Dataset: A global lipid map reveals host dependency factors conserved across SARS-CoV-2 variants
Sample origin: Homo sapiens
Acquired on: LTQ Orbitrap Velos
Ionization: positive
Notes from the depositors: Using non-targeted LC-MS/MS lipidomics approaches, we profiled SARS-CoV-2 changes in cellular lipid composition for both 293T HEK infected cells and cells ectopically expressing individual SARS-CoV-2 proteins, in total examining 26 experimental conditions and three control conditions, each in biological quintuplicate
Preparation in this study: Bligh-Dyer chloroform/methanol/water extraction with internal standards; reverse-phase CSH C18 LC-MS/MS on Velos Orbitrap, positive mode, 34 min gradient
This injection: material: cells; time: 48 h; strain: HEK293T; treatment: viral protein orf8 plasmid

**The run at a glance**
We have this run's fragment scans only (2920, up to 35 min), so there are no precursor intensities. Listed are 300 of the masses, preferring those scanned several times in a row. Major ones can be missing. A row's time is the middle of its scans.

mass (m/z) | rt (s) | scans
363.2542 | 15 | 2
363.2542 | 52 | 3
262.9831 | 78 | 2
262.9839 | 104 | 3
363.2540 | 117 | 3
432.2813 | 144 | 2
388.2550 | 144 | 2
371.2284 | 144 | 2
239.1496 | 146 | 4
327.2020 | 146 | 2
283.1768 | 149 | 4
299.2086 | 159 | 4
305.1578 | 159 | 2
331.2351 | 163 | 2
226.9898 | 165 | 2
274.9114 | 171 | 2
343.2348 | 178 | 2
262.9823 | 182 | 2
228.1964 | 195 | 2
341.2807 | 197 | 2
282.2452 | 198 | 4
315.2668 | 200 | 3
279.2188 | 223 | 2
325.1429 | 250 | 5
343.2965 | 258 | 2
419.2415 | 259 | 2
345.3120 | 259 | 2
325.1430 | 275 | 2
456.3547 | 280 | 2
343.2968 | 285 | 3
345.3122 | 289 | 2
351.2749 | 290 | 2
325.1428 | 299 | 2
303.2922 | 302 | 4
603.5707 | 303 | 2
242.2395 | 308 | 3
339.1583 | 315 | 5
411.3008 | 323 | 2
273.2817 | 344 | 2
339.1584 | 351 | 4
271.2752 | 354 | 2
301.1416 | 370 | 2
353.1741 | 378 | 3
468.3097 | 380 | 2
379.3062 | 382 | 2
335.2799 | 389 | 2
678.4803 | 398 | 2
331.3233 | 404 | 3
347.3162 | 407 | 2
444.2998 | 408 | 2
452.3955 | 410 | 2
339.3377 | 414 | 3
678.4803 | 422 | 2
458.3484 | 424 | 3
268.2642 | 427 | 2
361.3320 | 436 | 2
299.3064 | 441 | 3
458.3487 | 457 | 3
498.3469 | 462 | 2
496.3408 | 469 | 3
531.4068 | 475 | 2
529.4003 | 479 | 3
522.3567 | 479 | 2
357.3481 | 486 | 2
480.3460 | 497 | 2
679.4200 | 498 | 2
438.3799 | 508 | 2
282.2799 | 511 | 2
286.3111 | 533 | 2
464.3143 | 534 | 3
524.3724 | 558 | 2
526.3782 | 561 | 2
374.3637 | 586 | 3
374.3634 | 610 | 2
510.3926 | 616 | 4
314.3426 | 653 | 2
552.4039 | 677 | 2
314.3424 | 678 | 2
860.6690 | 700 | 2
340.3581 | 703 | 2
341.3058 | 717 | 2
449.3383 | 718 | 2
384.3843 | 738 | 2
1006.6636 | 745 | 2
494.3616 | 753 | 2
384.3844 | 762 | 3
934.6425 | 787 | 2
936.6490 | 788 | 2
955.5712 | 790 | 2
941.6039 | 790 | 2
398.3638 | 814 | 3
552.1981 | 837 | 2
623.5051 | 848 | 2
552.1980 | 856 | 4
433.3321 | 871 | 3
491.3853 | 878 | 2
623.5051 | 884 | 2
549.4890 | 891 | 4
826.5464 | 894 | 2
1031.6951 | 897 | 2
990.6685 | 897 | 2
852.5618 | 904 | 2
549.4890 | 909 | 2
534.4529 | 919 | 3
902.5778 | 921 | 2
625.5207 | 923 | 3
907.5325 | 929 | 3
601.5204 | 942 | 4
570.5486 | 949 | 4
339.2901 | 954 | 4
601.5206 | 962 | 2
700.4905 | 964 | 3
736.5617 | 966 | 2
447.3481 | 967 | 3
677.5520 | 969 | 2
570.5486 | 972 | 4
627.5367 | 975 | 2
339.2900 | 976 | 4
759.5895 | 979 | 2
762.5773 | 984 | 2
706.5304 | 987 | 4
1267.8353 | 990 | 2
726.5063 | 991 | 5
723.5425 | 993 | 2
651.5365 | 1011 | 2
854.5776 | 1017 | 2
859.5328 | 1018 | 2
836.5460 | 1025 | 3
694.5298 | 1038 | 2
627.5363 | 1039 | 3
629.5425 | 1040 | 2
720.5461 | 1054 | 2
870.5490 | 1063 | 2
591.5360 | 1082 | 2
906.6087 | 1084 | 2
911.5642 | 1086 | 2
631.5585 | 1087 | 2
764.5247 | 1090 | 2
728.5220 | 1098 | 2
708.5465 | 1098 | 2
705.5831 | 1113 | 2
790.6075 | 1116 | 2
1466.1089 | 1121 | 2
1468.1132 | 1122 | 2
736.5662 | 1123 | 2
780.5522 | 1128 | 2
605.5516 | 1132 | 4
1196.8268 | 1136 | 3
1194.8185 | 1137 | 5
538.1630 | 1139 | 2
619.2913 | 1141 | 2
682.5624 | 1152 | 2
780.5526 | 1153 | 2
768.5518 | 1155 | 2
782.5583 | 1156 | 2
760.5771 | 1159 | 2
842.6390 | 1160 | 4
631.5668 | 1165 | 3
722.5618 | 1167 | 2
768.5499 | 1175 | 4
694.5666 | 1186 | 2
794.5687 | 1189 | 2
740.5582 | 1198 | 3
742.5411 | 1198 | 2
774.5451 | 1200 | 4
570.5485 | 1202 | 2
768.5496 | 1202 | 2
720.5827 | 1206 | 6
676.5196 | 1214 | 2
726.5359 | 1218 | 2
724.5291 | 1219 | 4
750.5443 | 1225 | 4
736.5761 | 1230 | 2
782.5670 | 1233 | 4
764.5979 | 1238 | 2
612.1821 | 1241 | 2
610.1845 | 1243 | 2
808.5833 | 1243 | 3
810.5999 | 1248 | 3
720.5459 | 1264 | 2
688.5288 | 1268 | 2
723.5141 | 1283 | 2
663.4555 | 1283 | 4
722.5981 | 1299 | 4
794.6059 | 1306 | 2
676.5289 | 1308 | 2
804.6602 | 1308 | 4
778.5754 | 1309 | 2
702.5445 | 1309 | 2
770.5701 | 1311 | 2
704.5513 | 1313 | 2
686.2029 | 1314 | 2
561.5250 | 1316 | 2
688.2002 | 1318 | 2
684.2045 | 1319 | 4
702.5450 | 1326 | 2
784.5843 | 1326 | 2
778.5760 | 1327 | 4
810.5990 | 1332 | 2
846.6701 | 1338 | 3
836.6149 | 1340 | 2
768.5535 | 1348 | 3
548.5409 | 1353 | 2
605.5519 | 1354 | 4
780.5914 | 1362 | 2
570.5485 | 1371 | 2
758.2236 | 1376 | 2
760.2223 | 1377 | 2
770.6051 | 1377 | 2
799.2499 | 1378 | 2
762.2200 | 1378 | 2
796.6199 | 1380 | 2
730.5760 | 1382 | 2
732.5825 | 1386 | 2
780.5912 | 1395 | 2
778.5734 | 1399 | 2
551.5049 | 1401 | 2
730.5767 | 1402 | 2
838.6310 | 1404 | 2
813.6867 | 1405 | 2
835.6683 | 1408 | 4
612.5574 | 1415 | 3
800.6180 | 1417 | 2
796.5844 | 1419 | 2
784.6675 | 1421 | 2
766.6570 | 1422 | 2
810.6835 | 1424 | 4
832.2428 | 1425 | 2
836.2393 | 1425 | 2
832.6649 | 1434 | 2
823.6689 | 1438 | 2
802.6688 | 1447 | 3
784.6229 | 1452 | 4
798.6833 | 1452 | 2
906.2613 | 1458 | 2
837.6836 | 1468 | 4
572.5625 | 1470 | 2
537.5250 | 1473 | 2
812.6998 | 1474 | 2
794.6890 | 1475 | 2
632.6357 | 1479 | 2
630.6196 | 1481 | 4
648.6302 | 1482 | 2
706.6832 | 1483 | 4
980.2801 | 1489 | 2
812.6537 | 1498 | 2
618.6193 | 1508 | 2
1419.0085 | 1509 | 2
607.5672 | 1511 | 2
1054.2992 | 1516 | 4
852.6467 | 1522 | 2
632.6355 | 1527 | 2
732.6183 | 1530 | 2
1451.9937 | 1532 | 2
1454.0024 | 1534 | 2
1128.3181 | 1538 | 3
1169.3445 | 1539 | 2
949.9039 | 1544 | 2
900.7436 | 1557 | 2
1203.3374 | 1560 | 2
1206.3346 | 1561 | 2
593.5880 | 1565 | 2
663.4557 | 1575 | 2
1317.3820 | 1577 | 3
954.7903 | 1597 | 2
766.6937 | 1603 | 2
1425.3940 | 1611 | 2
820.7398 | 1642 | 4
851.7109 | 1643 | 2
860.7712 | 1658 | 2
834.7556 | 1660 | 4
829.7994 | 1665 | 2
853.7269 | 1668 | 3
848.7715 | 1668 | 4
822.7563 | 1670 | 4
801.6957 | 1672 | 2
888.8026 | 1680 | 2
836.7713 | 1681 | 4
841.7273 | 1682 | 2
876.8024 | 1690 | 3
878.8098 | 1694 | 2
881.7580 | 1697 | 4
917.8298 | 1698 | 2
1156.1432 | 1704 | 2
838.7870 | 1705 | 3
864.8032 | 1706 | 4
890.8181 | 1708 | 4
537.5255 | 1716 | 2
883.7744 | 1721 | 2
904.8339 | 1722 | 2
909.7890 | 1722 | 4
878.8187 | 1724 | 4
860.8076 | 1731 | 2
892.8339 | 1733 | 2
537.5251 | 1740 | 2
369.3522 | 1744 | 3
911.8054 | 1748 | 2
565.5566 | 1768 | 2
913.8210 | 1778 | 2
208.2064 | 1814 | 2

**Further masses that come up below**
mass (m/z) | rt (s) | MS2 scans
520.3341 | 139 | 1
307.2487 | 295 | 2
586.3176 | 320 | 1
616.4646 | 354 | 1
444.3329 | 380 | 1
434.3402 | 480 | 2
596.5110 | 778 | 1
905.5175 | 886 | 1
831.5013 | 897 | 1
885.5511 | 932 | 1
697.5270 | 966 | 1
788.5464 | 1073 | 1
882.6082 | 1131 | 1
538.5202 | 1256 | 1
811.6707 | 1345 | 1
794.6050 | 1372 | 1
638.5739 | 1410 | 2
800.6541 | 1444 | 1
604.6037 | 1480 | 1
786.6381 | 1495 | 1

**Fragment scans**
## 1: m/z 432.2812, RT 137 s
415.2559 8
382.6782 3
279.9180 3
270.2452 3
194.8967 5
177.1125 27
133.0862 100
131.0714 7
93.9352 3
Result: Best structure, with high confidence: Nonaethylene glycol, OCCOCCOCCOCCOCCOCCOCCOCCOCCO (C18H38O10, [M+NH4]+). Likely class: Organooxygen compounds.
Annotated peaks:
- 131.0714 = C6H11O3+
- 133.0862 = C6H13O3+ from *CCOCCOCCO
- 177.1125 = C8H17O4+ from *CCOCCOCCOCCO
- 415.2559 = C18H39O10+
Possible structures for C18H38O10 [M+NH4]+ (probability):
- 90% Nonaethylene glycol, OCCOCCOCCOCCOCCOCCOCCOCCOCCO
- 10% other

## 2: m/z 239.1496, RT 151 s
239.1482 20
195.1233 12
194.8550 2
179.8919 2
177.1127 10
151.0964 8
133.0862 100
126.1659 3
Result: Best structure, with high confidence: pentaethylene glycol, OCCOCCOCCOCCOCCO (C10H22O6, [M+H]+). Likely class: Organooxygen compounds.
Annotated peaks:
- 133.0862 = C6H13O3+ from *CCOCCOCCO
- 151.0964 = C6H15O4+ from *OCCOCCOCCO
- 177.1127 = C8H17O4+ from *CCOCCOCCOCCO
- 195.1233 = C8H19O5+
- 239.1482 = C10H23O6+ precursor
Possible structures for C10H22O6 [M+H]+ (probability):
- 93% pentaethylene glycol, OCCOCCOCCOCCOCCO
- 7% other

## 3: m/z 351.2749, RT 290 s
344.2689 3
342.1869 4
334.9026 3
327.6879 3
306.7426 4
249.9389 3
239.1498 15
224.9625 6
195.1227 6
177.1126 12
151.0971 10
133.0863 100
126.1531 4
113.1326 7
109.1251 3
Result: [M+H]+ of C18H38O6; best candidate, uncertain: 3,6,9,12,15-Pentaoxatricosan-1-ol, CCCCCCCCOCCOCCOCCOCCOCCO.
Annotated peaks:
- 113.1326 = C8H17+
- 133.0863 = C6H13O3+
- 151.0971 = C6H15O4+
- 177.1126 = C8H17O4+
- 195.1227 = C8H19O5+
- 239.1498 = C10H23O6+
Possible structures for C18H38O6 [M+H]+ (probability):
- 69% 3,6,9,12,15-Pentaoxatricosan-1-ol, CCCCCCCCOCCOCCOCCOCCOCCO
- 31% other

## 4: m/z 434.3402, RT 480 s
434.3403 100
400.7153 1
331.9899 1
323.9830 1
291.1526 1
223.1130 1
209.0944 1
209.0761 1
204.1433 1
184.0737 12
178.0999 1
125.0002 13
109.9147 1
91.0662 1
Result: [M+H]+ of C23H48NO4P; probably oleylphosphocholine, CCCCCCCCC=CCCCCCCCCOP(=O)([O-])OCC[N+](C)(C)C or a near isomer.
Annotated peaks:
- 125.0002 = C2H6O4P+
- 184.0737 = C5H15NO4P+
- 209.0944 = C8H18O4P+
- 434.3403 = C23H49NO4P+ precursor
Possible structures for C23H48NO4P [M+H]+ (probability):
- 16% oleylphosphocholine, CCCCCCCCC=CCCCCCCCCOP(=O)([O-])OCC[N+](C)(C)C
- 10% [(E)-octadec-2-enyl] 2-(trimethylazaniumyl)ethyl phosphate, CCCCCCCCCCCCCCCC=CCOP(=O)([O-])OCC[N+](C)(C)C
- 9% CCCCCCCCCCCCCC=CCCCOP(=O)([O-])OCC[N+](C)(C)C
- 8% [(Z)-octadec-8-enyl] 2-(trimethylazaniumyl)ethyl phosphate, CCCCCCCCCC=CCCCCCCCOP(=O)([O-])OCC[N+](C)(C)C
- 6% CCCCCCCCCCCCCCCCOP(=O)([O-])OCC[N+]1(C)CCCC1
- 51% other

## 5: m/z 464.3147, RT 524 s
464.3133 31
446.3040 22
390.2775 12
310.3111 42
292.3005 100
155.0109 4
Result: [M+H]+ of LPE O-18:2, C23H46NO6P.
Annotated peaks:
- 292.3005 = C20H38N+
- 310.3111 = C20H40NO+
- 390.2775 = C20H41NO4P+
- 446.3040 = C23H45NO5P+
- 464.3133 = C23H47NO6P+ precursor

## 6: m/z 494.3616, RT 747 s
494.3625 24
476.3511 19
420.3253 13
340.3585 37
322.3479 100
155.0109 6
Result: [M+H]+ of LPE O-20:1, C25H52NO6P.
Annotated peaks:
- 155.0109 = C3H8O5P+
- 322.3479 = C22H44N+
- 340.3585 = C22H46NO+
- 420.3253 = C22H47NO4P+
- 476.3511 = C25H51NO5P+
- 494.3625 = C25H53NO6P+ precursor

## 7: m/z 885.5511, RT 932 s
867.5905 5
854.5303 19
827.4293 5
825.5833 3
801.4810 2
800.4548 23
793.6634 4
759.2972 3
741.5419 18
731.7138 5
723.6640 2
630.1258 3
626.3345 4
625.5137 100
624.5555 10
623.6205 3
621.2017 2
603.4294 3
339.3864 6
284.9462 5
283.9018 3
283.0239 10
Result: Likely the lipid PI 38:5 (C47H81O13P, [M+H]+).
Annotated peaks:
- 741.5419 = C42H78O8P+
- 854.5303 = C46H79O12P+•

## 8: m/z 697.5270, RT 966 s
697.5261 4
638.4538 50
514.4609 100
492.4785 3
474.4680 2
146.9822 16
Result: [M+Na]+ of SM 32:1;O2, C37H75N2O6P.
Annotated peaks:
- 146.9822 = C2H5NaO4P+
- 638.4538 = C34H66NNaO6P+
- 697.5261 = C37H75N2NaO6P+ precursor

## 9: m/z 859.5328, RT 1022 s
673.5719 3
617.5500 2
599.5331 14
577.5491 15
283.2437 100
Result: Likely the lipid PI 34:1 (C43H81O13P, [M+Na]+). A better scan would help confirm this.
Annotated peaks:
- 283.2437 = C21H31+

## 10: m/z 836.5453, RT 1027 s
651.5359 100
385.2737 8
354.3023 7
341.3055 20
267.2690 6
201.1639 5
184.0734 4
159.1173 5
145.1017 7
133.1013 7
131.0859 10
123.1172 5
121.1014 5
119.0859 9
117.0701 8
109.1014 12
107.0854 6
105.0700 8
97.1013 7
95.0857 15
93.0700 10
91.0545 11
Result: phosphatidylserine; PS 40:6; C46H78NO10P; [M+H]+.
Annotated peaks:
- 91.0545 = C7H7+
- 93.0700 = C7H9+
- 95.0857 = C7H11+
- 97.1013 = C7H13+
- 105.0700 = C8H9+
- 107.0854 = C8H11+
- 109.1014 = C8H13+
- 117.0701 = C9H9+
- 119.0859 = C9H11+
- 121.1014 = C9H13+
- 123.1172 = C9H15+
- 131.0859 = C10H11+
- 133.1013 = C10H13+
- 145.1017 = C11H13+
- 159.1173 = C12H15+
- 201.1639 = C15H21+
- 267.2690 = C18H35O+
- 341.3055 = C21H41O3+
- 354.3023 = C21H40NO3+

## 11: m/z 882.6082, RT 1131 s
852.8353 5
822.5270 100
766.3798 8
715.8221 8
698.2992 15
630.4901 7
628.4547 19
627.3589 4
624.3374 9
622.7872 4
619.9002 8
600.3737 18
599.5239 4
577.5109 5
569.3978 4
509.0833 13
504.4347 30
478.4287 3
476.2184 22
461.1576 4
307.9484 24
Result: Tentatively the lipid PI 36:1 (C45H85O13P, [M+NH4]+). Another ion of the same compound would help confirm this.
Annotated peaks:
- 461.1576 = C20H30O10P+
- 628.4547 = C31H67NO9P+
- 822.5270 = C42H79O13P+•

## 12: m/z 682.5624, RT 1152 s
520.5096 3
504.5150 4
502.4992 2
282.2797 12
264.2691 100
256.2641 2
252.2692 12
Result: Likely the lipid HexCer 34:1;O2 (C40H77NO8, [M+H-H2O]+).
Annotated peaks:
- 252.2692 = C17H34N+
- 264.2691 = C18H34N+
- 282.2797 = C18H36NO+
- 504.5150 = C34H66NO+

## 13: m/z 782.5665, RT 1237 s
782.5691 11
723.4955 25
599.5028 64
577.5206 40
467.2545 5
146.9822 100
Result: [M+Na]+ of PC 34:1, C42H82NO8P.
Annotated peaks:
- 146.9822 = C2H5NaO4P+
- 467.2545 = C23H41NaO6P+
- 577.5206 = C37H69O4+
- 723.4955 = C39H73NaO8P+
- 782.5691 = C42H82NNaO8P+ precursor

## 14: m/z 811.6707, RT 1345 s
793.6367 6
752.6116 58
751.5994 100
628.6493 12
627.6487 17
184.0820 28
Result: Tentatively the lipid SM 42:3;O2 (C47H91N2O6P, [M+H]+).
Annotated peaks:
- 751.5994 = C45H84O6P+
- 752.6116 = C45H85O6P+•

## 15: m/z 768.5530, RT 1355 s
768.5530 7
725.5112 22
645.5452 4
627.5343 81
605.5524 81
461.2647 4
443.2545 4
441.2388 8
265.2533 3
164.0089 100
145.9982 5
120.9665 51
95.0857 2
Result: [M+Na]+ of PE 36:1, C41H80NO8P.
Annotated peaks:
- 145.9982 = C2H6NNaO3P+
- 164.0089 = C2H8NNaO4P+
- 441.2388 = C21H39NaO6P+
- 605.5524 = C39H73O4+
- 627.5343 = C39H72NaO4+
- 725.5112 = C39H75NaO8P+
- 768.5530 = C41H80NNaO8P+ precursor

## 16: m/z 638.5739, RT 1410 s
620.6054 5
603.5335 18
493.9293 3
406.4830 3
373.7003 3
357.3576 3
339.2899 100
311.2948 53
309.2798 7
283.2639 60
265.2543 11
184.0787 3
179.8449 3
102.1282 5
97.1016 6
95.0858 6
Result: The fragments point to diacylglycerol: DG 18:1_18:1, C39H72O5, [M+NH4]+. Double-bond positions are not determined.
Annotated peaks:
- 95.0858 = C7H11+
- 97.1016 = C7H13+
- 102.1282 = C6H16N+
- 265.2543 = C18H33O+
- 283.2639 = C18H35O2+
- 309.2798 = C20H37O2+
- 311.2948 = C20H39O2+
- 339.2899 = C21H39O3+
- 603.5335 = C39H71O4+

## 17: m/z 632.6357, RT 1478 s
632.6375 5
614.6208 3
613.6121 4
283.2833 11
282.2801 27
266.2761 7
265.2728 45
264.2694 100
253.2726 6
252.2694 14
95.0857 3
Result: ceramide; Cer 18:1;O2/24:0; C42H83NO3; [M+H-H2O]+.
Annotated peaks:
- 252.2694 = C17H34N+
- 264.2694 = C18H34N+
- 282.2801 = C18H36NO+
- 632.6375 = C42H82NO2+ precursor

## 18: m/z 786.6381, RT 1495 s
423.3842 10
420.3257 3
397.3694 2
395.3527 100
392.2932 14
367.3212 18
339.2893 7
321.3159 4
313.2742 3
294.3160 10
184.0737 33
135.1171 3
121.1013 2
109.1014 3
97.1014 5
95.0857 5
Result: Tentatively the lipid PE O-40:2 (C45H88NO7P, [M+H]+).
Annotated peaks:
- 95.0857 = C7H11+
- 97.1014 = C7H13+
- 184.0737 = C5H15NO4P+
- 294.3160 = C20H40N+
- 321.3159 = C22H41O+
- 339.2893 = C21H39O3+
- 367.3212 = C23H43O3+
- 392.2932 = C20H43NO4P+
- 395.3527 = C25H47O3+
- 423.3842 = C27H51O3+

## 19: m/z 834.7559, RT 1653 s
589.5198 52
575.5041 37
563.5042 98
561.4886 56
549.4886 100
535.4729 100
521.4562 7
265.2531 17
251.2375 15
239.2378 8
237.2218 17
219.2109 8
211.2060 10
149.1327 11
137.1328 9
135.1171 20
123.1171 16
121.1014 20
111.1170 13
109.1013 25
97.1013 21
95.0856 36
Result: triacylglycerol; TG 49:2; C52H96O6; [M+NH4]+. Only the total of carbons and double bonds is known.
Annotated peaks:
- 95.0856 = C7H11+
- 97.1013 = C7H13+
- 109.1013 = C8H13+
- 111.1170 = C8H15+
- 121.1014 = C9H13+
- 123.1171 = C9H15+
- 135.1171 = C10H15+
- 137.1328 = C10H17+
- 149.1327 = C11H17+
- 211.2060 = C14H27O+
- 219.2109 = C16H27+
- 237.2218 = C16H29O+
- 239.2378 = C16H31O+
- 251.2375 = C17H31O+
- 265.2531 = C18H33O+
- 521.4562 = C33H61O4+
- 535.4729 = C34H63O4+
- 549.4886 = C35H65O4+
- 561.4886 = C36H65O4+
- 563.5042 = C36H67O4+
- 575.5041 = C37H67O4+
- 589.5198 = C38H69O4+

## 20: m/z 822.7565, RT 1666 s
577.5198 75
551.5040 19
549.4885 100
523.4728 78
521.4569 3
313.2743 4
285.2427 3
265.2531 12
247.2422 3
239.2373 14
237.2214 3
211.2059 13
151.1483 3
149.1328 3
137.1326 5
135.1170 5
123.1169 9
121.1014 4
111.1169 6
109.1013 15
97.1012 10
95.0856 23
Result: triacylglycerol; TG 48:1; C51H96O6; [M+NH4]+. Only the total of carbons and double bonds is known.
Annotated peaks:
- 95.0856 = C7H11+
- 97.1012 = C7H13+
- 109.1013 = C8H13+
- 111.1169 = C8H15+
- 121.1014 = C9H13+
- 123.1169 = C9H15+
- 135.1170 = C10H15+
- 137.1326 = C10H17+
- 211.2059 = C14H27O+
- 239.2373 = C16H31O+
- 265.2531 = C18H33O+
- 523.4728 = C33H63O4+
- 549.4885 = C35H65O4+
- 551.5040 = C35H67O4+
- 577.5198 = C37H69O4+

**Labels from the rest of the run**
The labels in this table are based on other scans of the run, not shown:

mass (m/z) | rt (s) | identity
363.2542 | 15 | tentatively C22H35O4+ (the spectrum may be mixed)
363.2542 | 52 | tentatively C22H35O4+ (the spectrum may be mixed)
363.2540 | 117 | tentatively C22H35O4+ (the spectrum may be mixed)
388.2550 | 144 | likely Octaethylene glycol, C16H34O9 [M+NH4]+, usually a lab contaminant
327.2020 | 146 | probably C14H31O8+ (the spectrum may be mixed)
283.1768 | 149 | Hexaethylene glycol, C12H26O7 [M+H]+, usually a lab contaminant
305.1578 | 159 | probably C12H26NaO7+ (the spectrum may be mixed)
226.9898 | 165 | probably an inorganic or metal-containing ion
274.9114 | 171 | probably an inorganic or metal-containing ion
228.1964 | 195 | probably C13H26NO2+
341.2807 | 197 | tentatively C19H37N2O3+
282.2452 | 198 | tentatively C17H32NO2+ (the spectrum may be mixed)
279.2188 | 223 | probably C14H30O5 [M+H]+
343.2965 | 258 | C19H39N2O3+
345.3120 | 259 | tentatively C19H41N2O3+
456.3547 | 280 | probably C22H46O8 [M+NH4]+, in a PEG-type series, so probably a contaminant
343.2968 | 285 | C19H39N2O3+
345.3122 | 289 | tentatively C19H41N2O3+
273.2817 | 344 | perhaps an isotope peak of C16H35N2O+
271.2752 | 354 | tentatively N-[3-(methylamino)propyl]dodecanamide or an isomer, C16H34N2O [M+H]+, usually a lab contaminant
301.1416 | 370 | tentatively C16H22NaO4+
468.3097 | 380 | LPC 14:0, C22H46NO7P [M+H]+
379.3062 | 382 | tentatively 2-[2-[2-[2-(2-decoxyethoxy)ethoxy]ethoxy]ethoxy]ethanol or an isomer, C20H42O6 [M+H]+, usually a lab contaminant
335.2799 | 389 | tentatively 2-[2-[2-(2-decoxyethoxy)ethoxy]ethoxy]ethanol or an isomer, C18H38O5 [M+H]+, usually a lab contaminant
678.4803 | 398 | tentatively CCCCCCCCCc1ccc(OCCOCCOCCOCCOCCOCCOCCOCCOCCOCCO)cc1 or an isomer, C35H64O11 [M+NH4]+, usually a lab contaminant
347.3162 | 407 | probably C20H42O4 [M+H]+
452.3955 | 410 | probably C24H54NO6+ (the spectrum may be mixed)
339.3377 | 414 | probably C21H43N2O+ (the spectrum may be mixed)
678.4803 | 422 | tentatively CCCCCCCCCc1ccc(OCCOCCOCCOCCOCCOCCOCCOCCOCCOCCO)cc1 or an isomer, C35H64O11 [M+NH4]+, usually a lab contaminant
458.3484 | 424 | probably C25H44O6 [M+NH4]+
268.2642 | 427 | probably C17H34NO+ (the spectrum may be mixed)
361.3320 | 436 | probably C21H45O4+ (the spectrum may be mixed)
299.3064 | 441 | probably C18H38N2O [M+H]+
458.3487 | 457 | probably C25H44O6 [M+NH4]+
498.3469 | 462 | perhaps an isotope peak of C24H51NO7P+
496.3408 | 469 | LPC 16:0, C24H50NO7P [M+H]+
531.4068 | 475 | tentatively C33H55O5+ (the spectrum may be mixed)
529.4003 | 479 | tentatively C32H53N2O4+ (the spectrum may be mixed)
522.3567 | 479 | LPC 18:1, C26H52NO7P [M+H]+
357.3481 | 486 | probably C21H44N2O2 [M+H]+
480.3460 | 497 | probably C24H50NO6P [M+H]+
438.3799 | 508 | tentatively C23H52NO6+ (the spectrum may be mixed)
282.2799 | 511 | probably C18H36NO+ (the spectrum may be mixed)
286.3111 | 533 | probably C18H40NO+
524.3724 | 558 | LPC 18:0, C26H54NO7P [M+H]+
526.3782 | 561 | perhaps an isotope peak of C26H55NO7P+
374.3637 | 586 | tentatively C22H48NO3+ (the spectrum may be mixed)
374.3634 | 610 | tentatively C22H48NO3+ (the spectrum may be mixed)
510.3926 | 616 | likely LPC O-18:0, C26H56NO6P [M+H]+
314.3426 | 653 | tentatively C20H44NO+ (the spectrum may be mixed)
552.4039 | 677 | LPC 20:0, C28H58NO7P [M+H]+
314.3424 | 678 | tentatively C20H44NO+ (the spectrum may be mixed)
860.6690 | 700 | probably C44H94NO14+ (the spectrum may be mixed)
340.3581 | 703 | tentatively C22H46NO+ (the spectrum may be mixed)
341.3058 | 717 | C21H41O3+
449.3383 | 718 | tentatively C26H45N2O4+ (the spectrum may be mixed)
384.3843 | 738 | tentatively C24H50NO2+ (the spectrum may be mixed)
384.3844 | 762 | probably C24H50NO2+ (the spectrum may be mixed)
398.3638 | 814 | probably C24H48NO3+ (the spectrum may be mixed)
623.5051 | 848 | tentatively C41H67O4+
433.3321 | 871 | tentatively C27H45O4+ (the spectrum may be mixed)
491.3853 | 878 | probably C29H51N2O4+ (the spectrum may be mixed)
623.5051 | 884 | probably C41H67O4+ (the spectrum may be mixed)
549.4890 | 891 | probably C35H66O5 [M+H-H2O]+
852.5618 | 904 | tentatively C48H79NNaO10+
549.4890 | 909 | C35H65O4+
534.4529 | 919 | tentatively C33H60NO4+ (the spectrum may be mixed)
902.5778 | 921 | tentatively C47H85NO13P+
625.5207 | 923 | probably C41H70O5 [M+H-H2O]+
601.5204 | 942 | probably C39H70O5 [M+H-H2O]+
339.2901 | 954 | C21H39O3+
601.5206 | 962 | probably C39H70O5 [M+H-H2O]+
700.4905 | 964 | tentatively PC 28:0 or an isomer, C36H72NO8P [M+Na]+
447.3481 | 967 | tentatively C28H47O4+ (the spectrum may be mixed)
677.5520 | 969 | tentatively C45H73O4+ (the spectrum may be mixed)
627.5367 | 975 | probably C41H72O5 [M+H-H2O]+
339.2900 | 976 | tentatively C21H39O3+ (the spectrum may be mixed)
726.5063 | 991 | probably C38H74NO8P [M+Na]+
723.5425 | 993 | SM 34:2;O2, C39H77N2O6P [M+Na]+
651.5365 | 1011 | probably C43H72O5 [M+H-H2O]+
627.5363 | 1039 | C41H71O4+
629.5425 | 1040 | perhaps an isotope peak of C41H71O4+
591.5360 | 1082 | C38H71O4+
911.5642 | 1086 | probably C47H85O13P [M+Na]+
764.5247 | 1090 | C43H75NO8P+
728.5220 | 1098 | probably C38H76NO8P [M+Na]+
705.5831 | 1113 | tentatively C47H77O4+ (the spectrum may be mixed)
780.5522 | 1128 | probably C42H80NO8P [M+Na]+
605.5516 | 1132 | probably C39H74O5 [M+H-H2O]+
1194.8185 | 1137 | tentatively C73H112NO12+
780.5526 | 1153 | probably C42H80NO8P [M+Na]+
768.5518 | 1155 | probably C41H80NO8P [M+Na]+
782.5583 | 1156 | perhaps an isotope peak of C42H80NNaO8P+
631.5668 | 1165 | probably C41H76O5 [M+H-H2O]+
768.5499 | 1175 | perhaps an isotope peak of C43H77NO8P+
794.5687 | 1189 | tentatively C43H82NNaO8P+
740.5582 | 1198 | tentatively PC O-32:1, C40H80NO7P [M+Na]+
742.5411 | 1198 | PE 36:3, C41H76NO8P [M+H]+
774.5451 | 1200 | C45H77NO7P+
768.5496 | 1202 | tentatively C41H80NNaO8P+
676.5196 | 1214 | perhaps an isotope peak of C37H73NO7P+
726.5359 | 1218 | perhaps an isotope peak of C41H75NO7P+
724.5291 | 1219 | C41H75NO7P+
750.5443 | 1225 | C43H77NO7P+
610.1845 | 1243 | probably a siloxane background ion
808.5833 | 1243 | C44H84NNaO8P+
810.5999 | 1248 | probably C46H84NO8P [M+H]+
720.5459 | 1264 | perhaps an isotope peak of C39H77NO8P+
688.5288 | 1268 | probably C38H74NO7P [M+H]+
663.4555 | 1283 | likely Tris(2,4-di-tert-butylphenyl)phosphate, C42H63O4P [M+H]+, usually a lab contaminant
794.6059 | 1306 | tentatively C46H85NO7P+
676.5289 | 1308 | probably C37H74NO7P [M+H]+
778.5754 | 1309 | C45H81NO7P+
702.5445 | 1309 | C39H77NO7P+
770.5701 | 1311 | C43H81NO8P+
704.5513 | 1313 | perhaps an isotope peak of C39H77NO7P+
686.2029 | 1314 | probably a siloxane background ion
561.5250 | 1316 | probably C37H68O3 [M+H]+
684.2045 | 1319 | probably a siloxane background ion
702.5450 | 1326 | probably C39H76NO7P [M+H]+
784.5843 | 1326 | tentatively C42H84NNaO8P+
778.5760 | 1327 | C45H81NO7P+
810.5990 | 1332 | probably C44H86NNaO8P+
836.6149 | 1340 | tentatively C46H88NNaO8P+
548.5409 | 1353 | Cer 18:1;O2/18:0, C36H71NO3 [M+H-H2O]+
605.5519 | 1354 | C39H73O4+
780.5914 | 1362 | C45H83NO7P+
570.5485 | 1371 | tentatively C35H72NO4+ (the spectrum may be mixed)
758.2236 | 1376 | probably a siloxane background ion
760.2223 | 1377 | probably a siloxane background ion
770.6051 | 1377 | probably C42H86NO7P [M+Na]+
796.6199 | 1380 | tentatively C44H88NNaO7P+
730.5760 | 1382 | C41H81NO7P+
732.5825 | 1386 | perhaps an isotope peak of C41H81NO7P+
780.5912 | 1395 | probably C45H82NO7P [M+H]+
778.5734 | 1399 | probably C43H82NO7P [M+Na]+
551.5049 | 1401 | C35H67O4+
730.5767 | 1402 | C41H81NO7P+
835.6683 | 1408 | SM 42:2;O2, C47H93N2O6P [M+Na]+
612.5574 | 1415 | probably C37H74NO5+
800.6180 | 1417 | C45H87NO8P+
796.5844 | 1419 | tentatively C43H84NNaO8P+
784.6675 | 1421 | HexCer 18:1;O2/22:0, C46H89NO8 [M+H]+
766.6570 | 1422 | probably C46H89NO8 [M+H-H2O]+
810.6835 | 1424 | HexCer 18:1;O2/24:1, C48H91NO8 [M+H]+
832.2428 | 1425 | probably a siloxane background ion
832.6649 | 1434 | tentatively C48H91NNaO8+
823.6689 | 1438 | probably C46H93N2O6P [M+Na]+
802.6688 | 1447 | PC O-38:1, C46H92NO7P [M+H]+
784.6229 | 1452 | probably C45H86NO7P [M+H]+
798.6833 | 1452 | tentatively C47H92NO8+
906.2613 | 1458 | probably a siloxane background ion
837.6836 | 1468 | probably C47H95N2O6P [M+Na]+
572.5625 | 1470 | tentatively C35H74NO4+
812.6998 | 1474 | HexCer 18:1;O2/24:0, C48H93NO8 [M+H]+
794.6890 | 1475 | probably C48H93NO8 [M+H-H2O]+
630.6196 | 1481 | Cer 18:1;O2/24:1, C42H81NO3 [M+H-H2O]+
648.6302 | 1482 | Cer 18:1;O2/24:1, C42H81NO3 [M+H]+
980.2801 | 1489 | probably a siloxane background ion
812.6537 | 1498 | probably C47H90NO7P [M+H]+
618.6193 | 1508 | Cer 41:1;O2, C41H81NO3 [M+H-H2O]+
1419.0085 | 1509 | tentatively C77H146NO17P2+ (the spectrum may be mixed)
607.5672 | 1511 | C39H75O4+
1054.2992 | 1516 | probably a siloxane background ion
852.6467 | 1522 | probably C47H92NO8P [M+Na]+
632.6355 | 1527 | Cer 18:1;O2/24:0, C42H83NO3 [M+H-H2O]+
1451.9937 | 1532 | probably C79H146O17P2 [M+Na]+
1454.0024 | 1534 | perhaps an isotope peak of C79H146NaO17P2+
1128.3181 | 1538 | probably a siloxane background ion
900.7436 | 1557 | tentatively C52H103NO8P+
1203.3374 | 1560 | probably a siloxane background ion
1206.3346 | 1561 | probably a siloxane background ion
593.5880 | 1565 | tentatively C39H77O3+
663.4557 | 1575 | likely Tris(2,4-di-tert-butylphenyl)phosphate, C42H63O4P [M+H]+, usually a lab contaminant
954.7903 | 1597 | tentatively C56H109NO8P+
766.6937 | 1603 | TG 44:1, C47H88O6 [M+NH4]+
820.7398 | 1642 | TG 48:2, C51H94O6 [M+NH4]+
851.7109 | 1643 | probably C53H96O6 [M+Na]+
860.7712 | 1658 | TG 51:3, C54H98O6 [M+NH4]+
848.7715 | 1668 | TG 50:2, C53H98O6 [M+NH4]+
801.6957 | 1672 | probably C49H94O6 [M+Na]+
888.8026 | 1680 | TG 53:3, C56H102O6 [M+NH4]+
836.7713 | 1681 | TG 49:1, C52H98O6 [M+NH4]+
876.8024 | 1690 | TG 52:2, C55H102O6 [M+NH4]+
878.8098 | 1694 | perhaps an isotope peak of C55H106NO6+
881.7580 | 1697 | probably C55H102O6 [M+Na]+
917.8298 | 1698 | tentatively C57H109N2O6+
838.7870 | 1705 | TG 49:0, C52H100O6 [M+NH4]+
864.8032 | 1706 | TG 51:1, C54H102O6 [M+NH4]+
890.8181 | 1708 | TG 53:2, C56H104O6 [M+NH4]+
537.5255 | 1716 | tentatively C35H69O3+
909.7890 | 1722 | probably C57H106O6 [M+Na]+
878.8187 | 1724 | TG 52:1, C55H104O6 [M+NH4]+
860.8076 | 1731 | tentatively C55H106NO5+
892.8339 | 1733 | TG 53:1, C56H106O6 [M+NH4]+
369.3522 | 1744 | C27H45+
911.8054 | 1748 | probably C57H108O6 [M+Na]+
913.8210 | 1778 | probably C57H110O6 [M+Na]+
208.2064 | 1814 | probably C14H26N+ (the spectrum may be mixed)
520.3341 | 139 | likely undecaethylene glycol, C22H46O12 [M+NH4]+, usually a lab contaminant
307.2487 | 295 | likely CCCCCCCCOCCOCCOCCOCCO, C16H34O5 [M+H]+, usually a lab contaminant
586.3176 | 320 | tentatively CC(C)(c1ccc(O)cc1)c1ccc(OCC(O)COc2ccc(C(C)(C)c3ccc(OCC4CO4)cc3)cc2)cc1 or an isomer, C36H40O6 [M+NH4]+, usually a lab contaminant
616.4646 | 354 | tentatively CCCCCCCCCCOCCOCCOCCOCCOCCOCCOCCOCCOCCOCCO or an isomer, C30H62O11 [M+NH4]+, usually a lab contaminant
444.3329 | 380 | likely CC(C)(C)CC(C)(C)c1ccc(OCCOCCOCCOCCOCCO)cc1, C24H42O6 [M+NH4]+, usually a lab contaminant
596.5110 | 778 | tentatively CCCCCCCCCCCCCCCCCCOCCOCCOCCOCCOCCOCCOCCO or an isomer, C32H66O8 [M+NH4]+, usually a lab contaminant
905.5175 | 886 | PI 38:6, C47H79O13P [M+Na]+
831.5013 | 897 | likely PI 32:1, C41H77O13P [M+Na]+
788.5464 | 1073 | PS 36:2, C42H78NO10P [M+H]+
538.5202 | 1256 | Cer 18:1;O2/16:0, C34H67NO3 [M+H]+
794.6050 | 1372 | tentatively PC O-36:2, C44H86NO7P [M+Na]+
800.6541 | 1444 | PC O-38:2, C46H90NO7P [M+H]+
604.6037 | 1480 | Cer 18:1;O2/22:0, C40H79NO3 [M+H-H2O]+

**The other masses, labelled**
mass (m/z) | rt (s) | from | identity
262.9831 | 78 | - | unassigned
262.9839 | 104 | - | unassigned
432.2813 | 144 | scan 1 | Nonaethylene glycol, C18H38O10 [M+NH4]+, usually a lab contaminant
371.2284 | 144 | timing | probably [M+H]+ of the molecule that gives 388.2550 (likely Octaethylene glycol), usually a lab contaminant
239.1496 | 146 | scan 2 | pentaethylene glycol, C10H22O6 [M+H]+, usually a lab contaminant
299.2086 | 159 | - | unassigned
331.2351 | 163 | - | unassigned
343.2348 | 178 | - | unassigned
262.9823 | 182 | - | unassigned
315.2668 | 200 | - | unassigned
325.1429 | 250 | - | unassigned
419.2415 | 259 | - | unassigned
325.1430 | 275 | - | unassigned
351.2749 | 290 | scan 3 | tentatively 3,6,9,12,15-Pentaoxatricosan-1-ol, C18H38O6 [M+H]+, usually a lab contaminant
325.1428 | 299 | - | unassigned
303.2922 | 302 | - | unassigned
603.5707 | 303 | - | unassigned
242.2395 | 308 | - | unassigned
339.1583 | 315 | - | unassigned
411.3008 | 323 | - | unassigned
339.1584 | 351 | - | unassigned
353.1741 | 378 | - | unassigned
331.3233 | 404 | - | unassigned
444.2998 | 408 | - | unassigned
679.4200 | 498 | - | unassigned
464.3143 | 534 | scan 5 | LPE O-18:2, C23H46NO6P [M+H]+
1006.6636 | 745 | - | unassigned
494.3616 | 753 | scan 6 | LPE O-20:1, C25H52NO6P [M+H]+
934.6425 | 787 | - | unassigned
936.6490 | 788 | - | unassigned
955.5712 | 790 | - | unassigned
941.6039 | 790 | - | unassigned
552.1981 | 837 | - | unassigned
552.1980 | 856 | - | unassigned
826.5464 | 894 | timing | probably [M+NH4]+ of the molecule that gives 831.5013 (likely PI 32:1)
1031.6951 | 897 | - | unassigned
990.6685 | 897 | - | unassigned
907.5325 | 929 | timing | probably [M+Na]+ of the molecule that gives 885.5511 (likely PI 38:5)
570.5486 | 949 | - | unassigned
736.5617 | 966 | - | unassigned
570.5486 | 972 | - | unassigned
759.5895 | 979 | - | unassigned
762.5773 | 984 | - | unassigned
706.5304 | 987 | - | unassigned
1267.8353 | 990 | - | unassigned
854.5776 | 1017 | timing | probably [M+NH4]+ of the molecule that gives 859.5328 (likely PI 34:1)
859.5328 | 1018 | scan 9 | likely PI 34:1, C43H81O13P [M+Na]+
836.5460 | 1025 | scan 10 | PS 40:6, C46H78NO10P [M+H]+
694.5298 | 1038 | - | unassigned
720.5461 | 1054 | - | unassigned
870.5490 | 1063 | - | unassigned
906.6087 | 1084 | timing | probably [M+NH4]+ of the molecule that gives 911.5642 (C47H85O13P)
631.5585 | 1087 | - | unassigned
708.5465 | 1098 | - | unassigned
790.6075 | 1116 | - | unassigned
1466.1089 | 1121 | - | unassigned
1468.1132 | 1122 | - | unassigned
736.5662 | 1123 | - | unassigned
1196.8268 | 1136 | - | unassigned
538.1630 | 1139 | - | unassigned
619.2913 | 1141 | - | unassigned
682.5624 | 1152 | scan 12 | likely HexCer 34:1;O2, C40H77NO8 [M+H-H2O]+
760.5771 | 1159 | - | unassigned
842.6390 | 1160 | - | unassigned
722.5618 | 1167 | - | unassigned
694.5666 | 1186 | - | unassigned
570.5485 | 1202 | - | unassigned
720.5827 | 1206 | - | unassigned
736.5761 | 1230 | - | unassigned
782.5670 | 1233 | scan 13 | PC 34:1, C42H82NO8P [M+Na]+
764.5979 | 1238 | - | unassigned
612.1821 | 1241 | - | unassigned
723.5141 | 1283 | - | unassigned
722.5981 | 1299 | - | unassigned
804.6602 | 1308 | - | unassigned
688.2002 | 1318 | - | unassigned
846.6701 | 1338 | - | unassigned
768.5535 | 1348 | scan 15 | PE 36:1, C41H80NO8P [M+Na]+
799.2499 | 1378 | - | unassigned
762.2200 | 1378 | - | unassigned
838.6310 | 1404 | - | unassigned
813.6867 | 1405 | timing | probably [M+H]+ of the molecule that gives 835.6683 (SM 42:2;O2)
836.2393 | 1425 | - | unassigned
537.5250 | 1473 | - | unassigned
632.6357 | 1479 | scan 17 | Cer 18:1;O2/24:0, C42H83NO3 [M+H-H2O]+
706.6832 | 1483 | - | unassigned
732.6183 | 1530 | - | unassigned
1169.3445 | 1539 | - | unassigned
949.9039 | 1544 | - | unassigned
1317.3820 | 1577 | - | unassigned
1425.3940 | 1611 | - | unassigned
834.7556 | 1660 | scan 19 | TG 49:2, C52H96O6 [M+NH4]+
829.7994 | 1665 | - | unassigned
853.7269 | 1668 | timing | probably [M+Na]+ of the molecule that gives 848.7715 (TG 50:2)
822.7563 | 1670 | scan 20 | TG 48:1, C51H96O6 [M+NH4]+
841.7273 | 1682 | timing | probably [M+Na]+ of the molecule that gives 836.7713 (TG 49:1)
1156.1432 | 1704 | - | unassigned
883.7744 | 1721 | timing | probably [M+Na]+ of the molecule that gives 878.8187 (TG 52:1)
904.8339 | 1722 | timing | probably [M+NH4]+ of the molecule that gives 909.7890 (C57H106O6)
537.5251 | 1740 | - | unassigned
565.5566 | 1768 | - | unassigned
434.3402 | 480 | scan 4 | likely oleylphosphocholine or an isomer, C23H48NO4P [M+H]+
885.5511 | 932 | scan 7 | likely PI 38:5, C47H81O13P [M+H]+
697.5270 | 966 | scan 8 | SM 32:1;O2, C37H75N2O6P [M+Na]+
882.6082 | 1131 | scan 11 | tentatively PI 36:1, C45H85O13P [M+NH4]+
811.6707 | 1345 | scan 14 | tentatively SM 42:3;O2, C47H91N2O6P [M+H]+
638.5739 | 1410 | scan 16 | DG 18:1_18:1, C39H72O5 [M+NH4]+
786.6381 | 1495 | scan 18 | tentatively PE O-40:2, C45H88NO7P [M+H]+

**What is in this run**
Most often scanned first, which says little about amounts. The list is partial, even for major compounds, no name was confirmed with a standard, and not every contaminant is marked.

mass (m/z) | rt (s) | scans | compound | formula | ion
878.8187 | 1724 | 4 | TG 52:1 | C55H104O6 | [M+NH4]+
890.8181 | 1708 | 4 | TG 53:2 | C56H104O6 | [M+NH4]+
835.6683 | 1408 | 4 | SM 42:2;O2 | C47H93N2O6P | [M+Na]+
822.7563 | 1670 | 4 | TG 48:1 | C51H96O6 | [M+NH4]+
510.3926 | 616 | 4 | likely LPC O-18:0 | C26H56NO6P | [M+H]+
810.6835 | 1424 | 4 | HexCer 18:1;O2/24:1 | C48H91NO8 | [M+H]+
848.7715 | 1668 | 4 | TG 50:2 | C53H98O6 | [M+NH4]+
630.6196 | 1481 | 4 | Cer 18:1;O2/24:1 | C42H81NO3 | [M+H-H2O]+
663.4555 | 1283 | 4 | likely Tris(2,4-di-tert-butylphenyl)phosphate, usually a lab contaminant | C42H63O4P | [M+H]+
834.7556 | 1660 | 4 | TG 49:2 | C52H96O6 | [M+NH4]+
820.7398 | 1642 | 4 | TG 48:2 | C51H94O6 | [M+NH4]+
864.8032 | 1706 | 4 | TG 51:1 | C54H102O6 | [M+NH4]+
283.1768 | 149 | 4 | Hexaethylene glycol, usually a lab contaminant | C12H26O7 | [M+H]+
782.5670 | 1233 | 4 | PC 34:1 | C42H82NO8P | [M+Na]+
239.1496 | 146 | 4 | pentaethylene glycol, usually a lab contaminant | C10H22O6 | [M+H]+
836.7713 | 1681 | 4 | TG 49:1 | C52H98O6 | [M+NH4]+
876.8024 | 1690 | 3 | TG 52:2 | C55H102O6 | [M+NH4]+
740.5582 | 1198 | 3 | tentatively PC O-32:1 | C40H80NO7P | [M+Na]+
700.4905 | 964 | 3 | tentatively PC 28:0 or an isomer | C36H72NO8P | [M+Na]+
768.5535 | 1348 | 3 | PE 36:1 | C41H80NO8P | [M+Na]+
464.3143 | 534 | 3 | LPE O-18:2 | C23H46NO6P | [M+H]+
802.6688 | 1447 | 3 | PC O-38:1 | C46H92NO7P | [M+H]+
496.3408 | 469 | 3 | LPC 16:0 | C24H50NO7P | [M+H]+
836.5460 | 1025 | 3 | PS 40:6 | C46H78NO10P | [M+H]+
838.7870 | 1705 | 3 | TG 49:0 | C52H100O6 | [M+NH4]+
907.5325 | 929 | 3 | likely PI 38:5 | C47H81O13P | probably [M+Na]+
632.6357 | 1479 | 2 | Cer 18:1;O2/24:0 | C42H83NO3 | [M+H-H2O]+
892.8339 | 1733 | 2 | TG 53:1 | C56H106O6 | [M+NH4]+
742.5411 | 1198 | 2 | PE 36:3 | C41H76NO8P | [M+H]+
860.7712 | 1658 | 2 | TG 51:3 | C54H98O6 | [M+NH4]+
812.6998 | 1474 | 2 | HexCer 18:1;O2/24:0 | C48H93NO8 | [M+H]+
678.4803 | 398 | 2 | tentatively CCCCCCCCCc1ccc(OCCOCCOCCOCCOCCOCCOCCOCCOCCOCCO)cc1 or an isomer, usually a lab contaminant | C35H64O11 | [M+NH4]+
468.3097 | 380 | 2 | LPC 14:0 | C22H46NO7P | [M+H]+
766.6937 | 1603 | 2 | TG 44:1 | C47H88O6 | [M+NH4]+
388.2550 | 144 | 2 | likely Octaethylene glycol, usually a lab contaminant | C16H34O9 | [M+NH4]+
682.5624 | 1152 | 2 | likely HexCer 34:1;O2 | C40H77NO8 | [M+H-H2O]+
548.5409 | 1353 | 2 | Cer 18:1;O2/18:0 | C36H71NO3 | [M+H-H2O]+
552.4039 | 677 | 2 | LPC 20:0 | C28H58NO7P | [M+H]+
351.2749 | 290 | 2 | tentatively 3,6,9,12,15-Pentaoxatricosan-1-ol, usually a lab contaminant | C18H38O6 | [M+H]+
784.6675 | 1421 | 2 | HexCer 18:1;O2/22:0 | C46H89NO8 | [M+H]+
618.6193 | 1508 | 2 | Cer 41:1;O2 | C41H81NO3 | [M+H-H2O]+
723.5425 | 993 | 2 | SM 34:2;O2 | C39H77N2O6P | [M+Na]+
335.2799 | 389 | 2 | tentatively 2-[2-[2-(2-decoxyethoxy)ethoxy]ethoxy]ethanol or an isomer, usually a lab contaminant | C18H38O5 | [M+H]+
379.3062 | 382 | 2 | tentatively 2-[2-[2-[2-(2-decoxyethoxy)ethoxy]ethoxy]ethoxy]ethanol or an isomer, usually a lab contaminant | C20H42O6 | [M+H]+
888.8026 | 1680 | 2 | TG 53:3 | C56H102O6 | [M+NH4]+
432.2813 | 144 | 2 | Nonaethylene glycol, usually a lab contaminant | C18H38O10 | [M+NH4]+
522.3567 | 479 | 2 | LPC 18:1 | C26H52NO7P | [M+H]+
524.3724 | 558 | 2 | LPC 18:0 | C26H54NO7P | [M+H]+
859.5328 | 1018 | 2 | likely PI 34:1 | C43H81O13P | [M+Na]+
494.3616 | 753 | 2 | LPE O-20:1 | C25H52NO6P | [M+H]+
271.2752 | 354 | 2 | tentatively N-[3-(methylamino)propyl]dodecanamide or an isomer, usually a lab contaminant | C16H34N2O | [M+H]+
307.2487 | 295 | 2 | likely CCCCCCCCOCCOCCOCCOCCO, usually a lab contaminant | C16H34O5 | [M+H]+
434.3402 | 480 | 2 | likely oleylphosphocholine or an isomer | C23H48NO4P | [M+H]+
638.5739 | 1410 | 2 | DG 18:1_18:1 | C39H72O5 | [M+NH4]+
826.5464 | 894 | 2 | likely PI 32:1 | C41H77O13P | probably [M+NH4]+
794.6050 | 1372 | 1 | tentatively PC O-36:2 | C44H86NO7P | [M+Na]+
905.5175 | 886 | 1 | PI 38:6 | C47H79O13P | [M+Na]+
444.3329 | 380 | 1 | likely CC(C)(C)CC(C)(C)c1ccc(OCCOCCOCCOCCOCCO)cc1, usually a lab contaminant | C24H42O6 | [M+NH4]+
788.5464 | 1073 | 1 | PS 36:2 | C42H78NO10P | [M+H]+
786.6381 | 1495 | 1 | tentatively PE O-40:2 | C45H88NO7P | [M+H]+
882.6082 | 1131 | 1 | tentatively PI 36:1 | C45H85O13P | [M+NH4]+
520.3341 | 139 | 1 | likely undecaethylene glycol, usually a lab contaminant | C22H46O12 | [M+NH4]+
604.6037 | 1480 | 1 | Cer 18:1;O2/22:0 | C40H79NO3 | [M+H-H2O]+
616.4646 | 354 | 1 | tentatively CCCCCCCCCCOCCOCCOCCOCCOCCOCCOCCOCCOCCOCCO or an isomer, usually a lab contaminant | C30H62O11 | [M+NH4]+
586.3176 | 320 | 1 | tentatively CC(C)(c1ccc(O)cc1)c1ccc(OCC(O)COc2ccc(C(C)(C)c3ccc(OCC4CO4)cc3)cc2)cc1 or an isomer, usually a lab contaminant | C36H40O6 | [M+NH4]+
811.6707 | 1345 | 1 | tentatively SM 42:3;O2 | C47H91N2O6P | [M+H]+
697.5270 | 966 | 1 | SM 32:1;O2 | C37H75N2O6P | [M+Na]+
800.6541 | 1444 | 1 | PC O-38:2 | C46H90NO7P | [M+H]+
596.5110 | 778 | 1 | tentatively CCCCCCCCCCCCCCCCCCOCCOCCOCCOCCOCCOCCOCCO or an isomer, usually a lab contaminant | C32H66O8 | [M+NH4]+
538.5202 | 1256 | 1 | Cer 18:1;O2/16:0 | C34H67NO3 | [M+H]+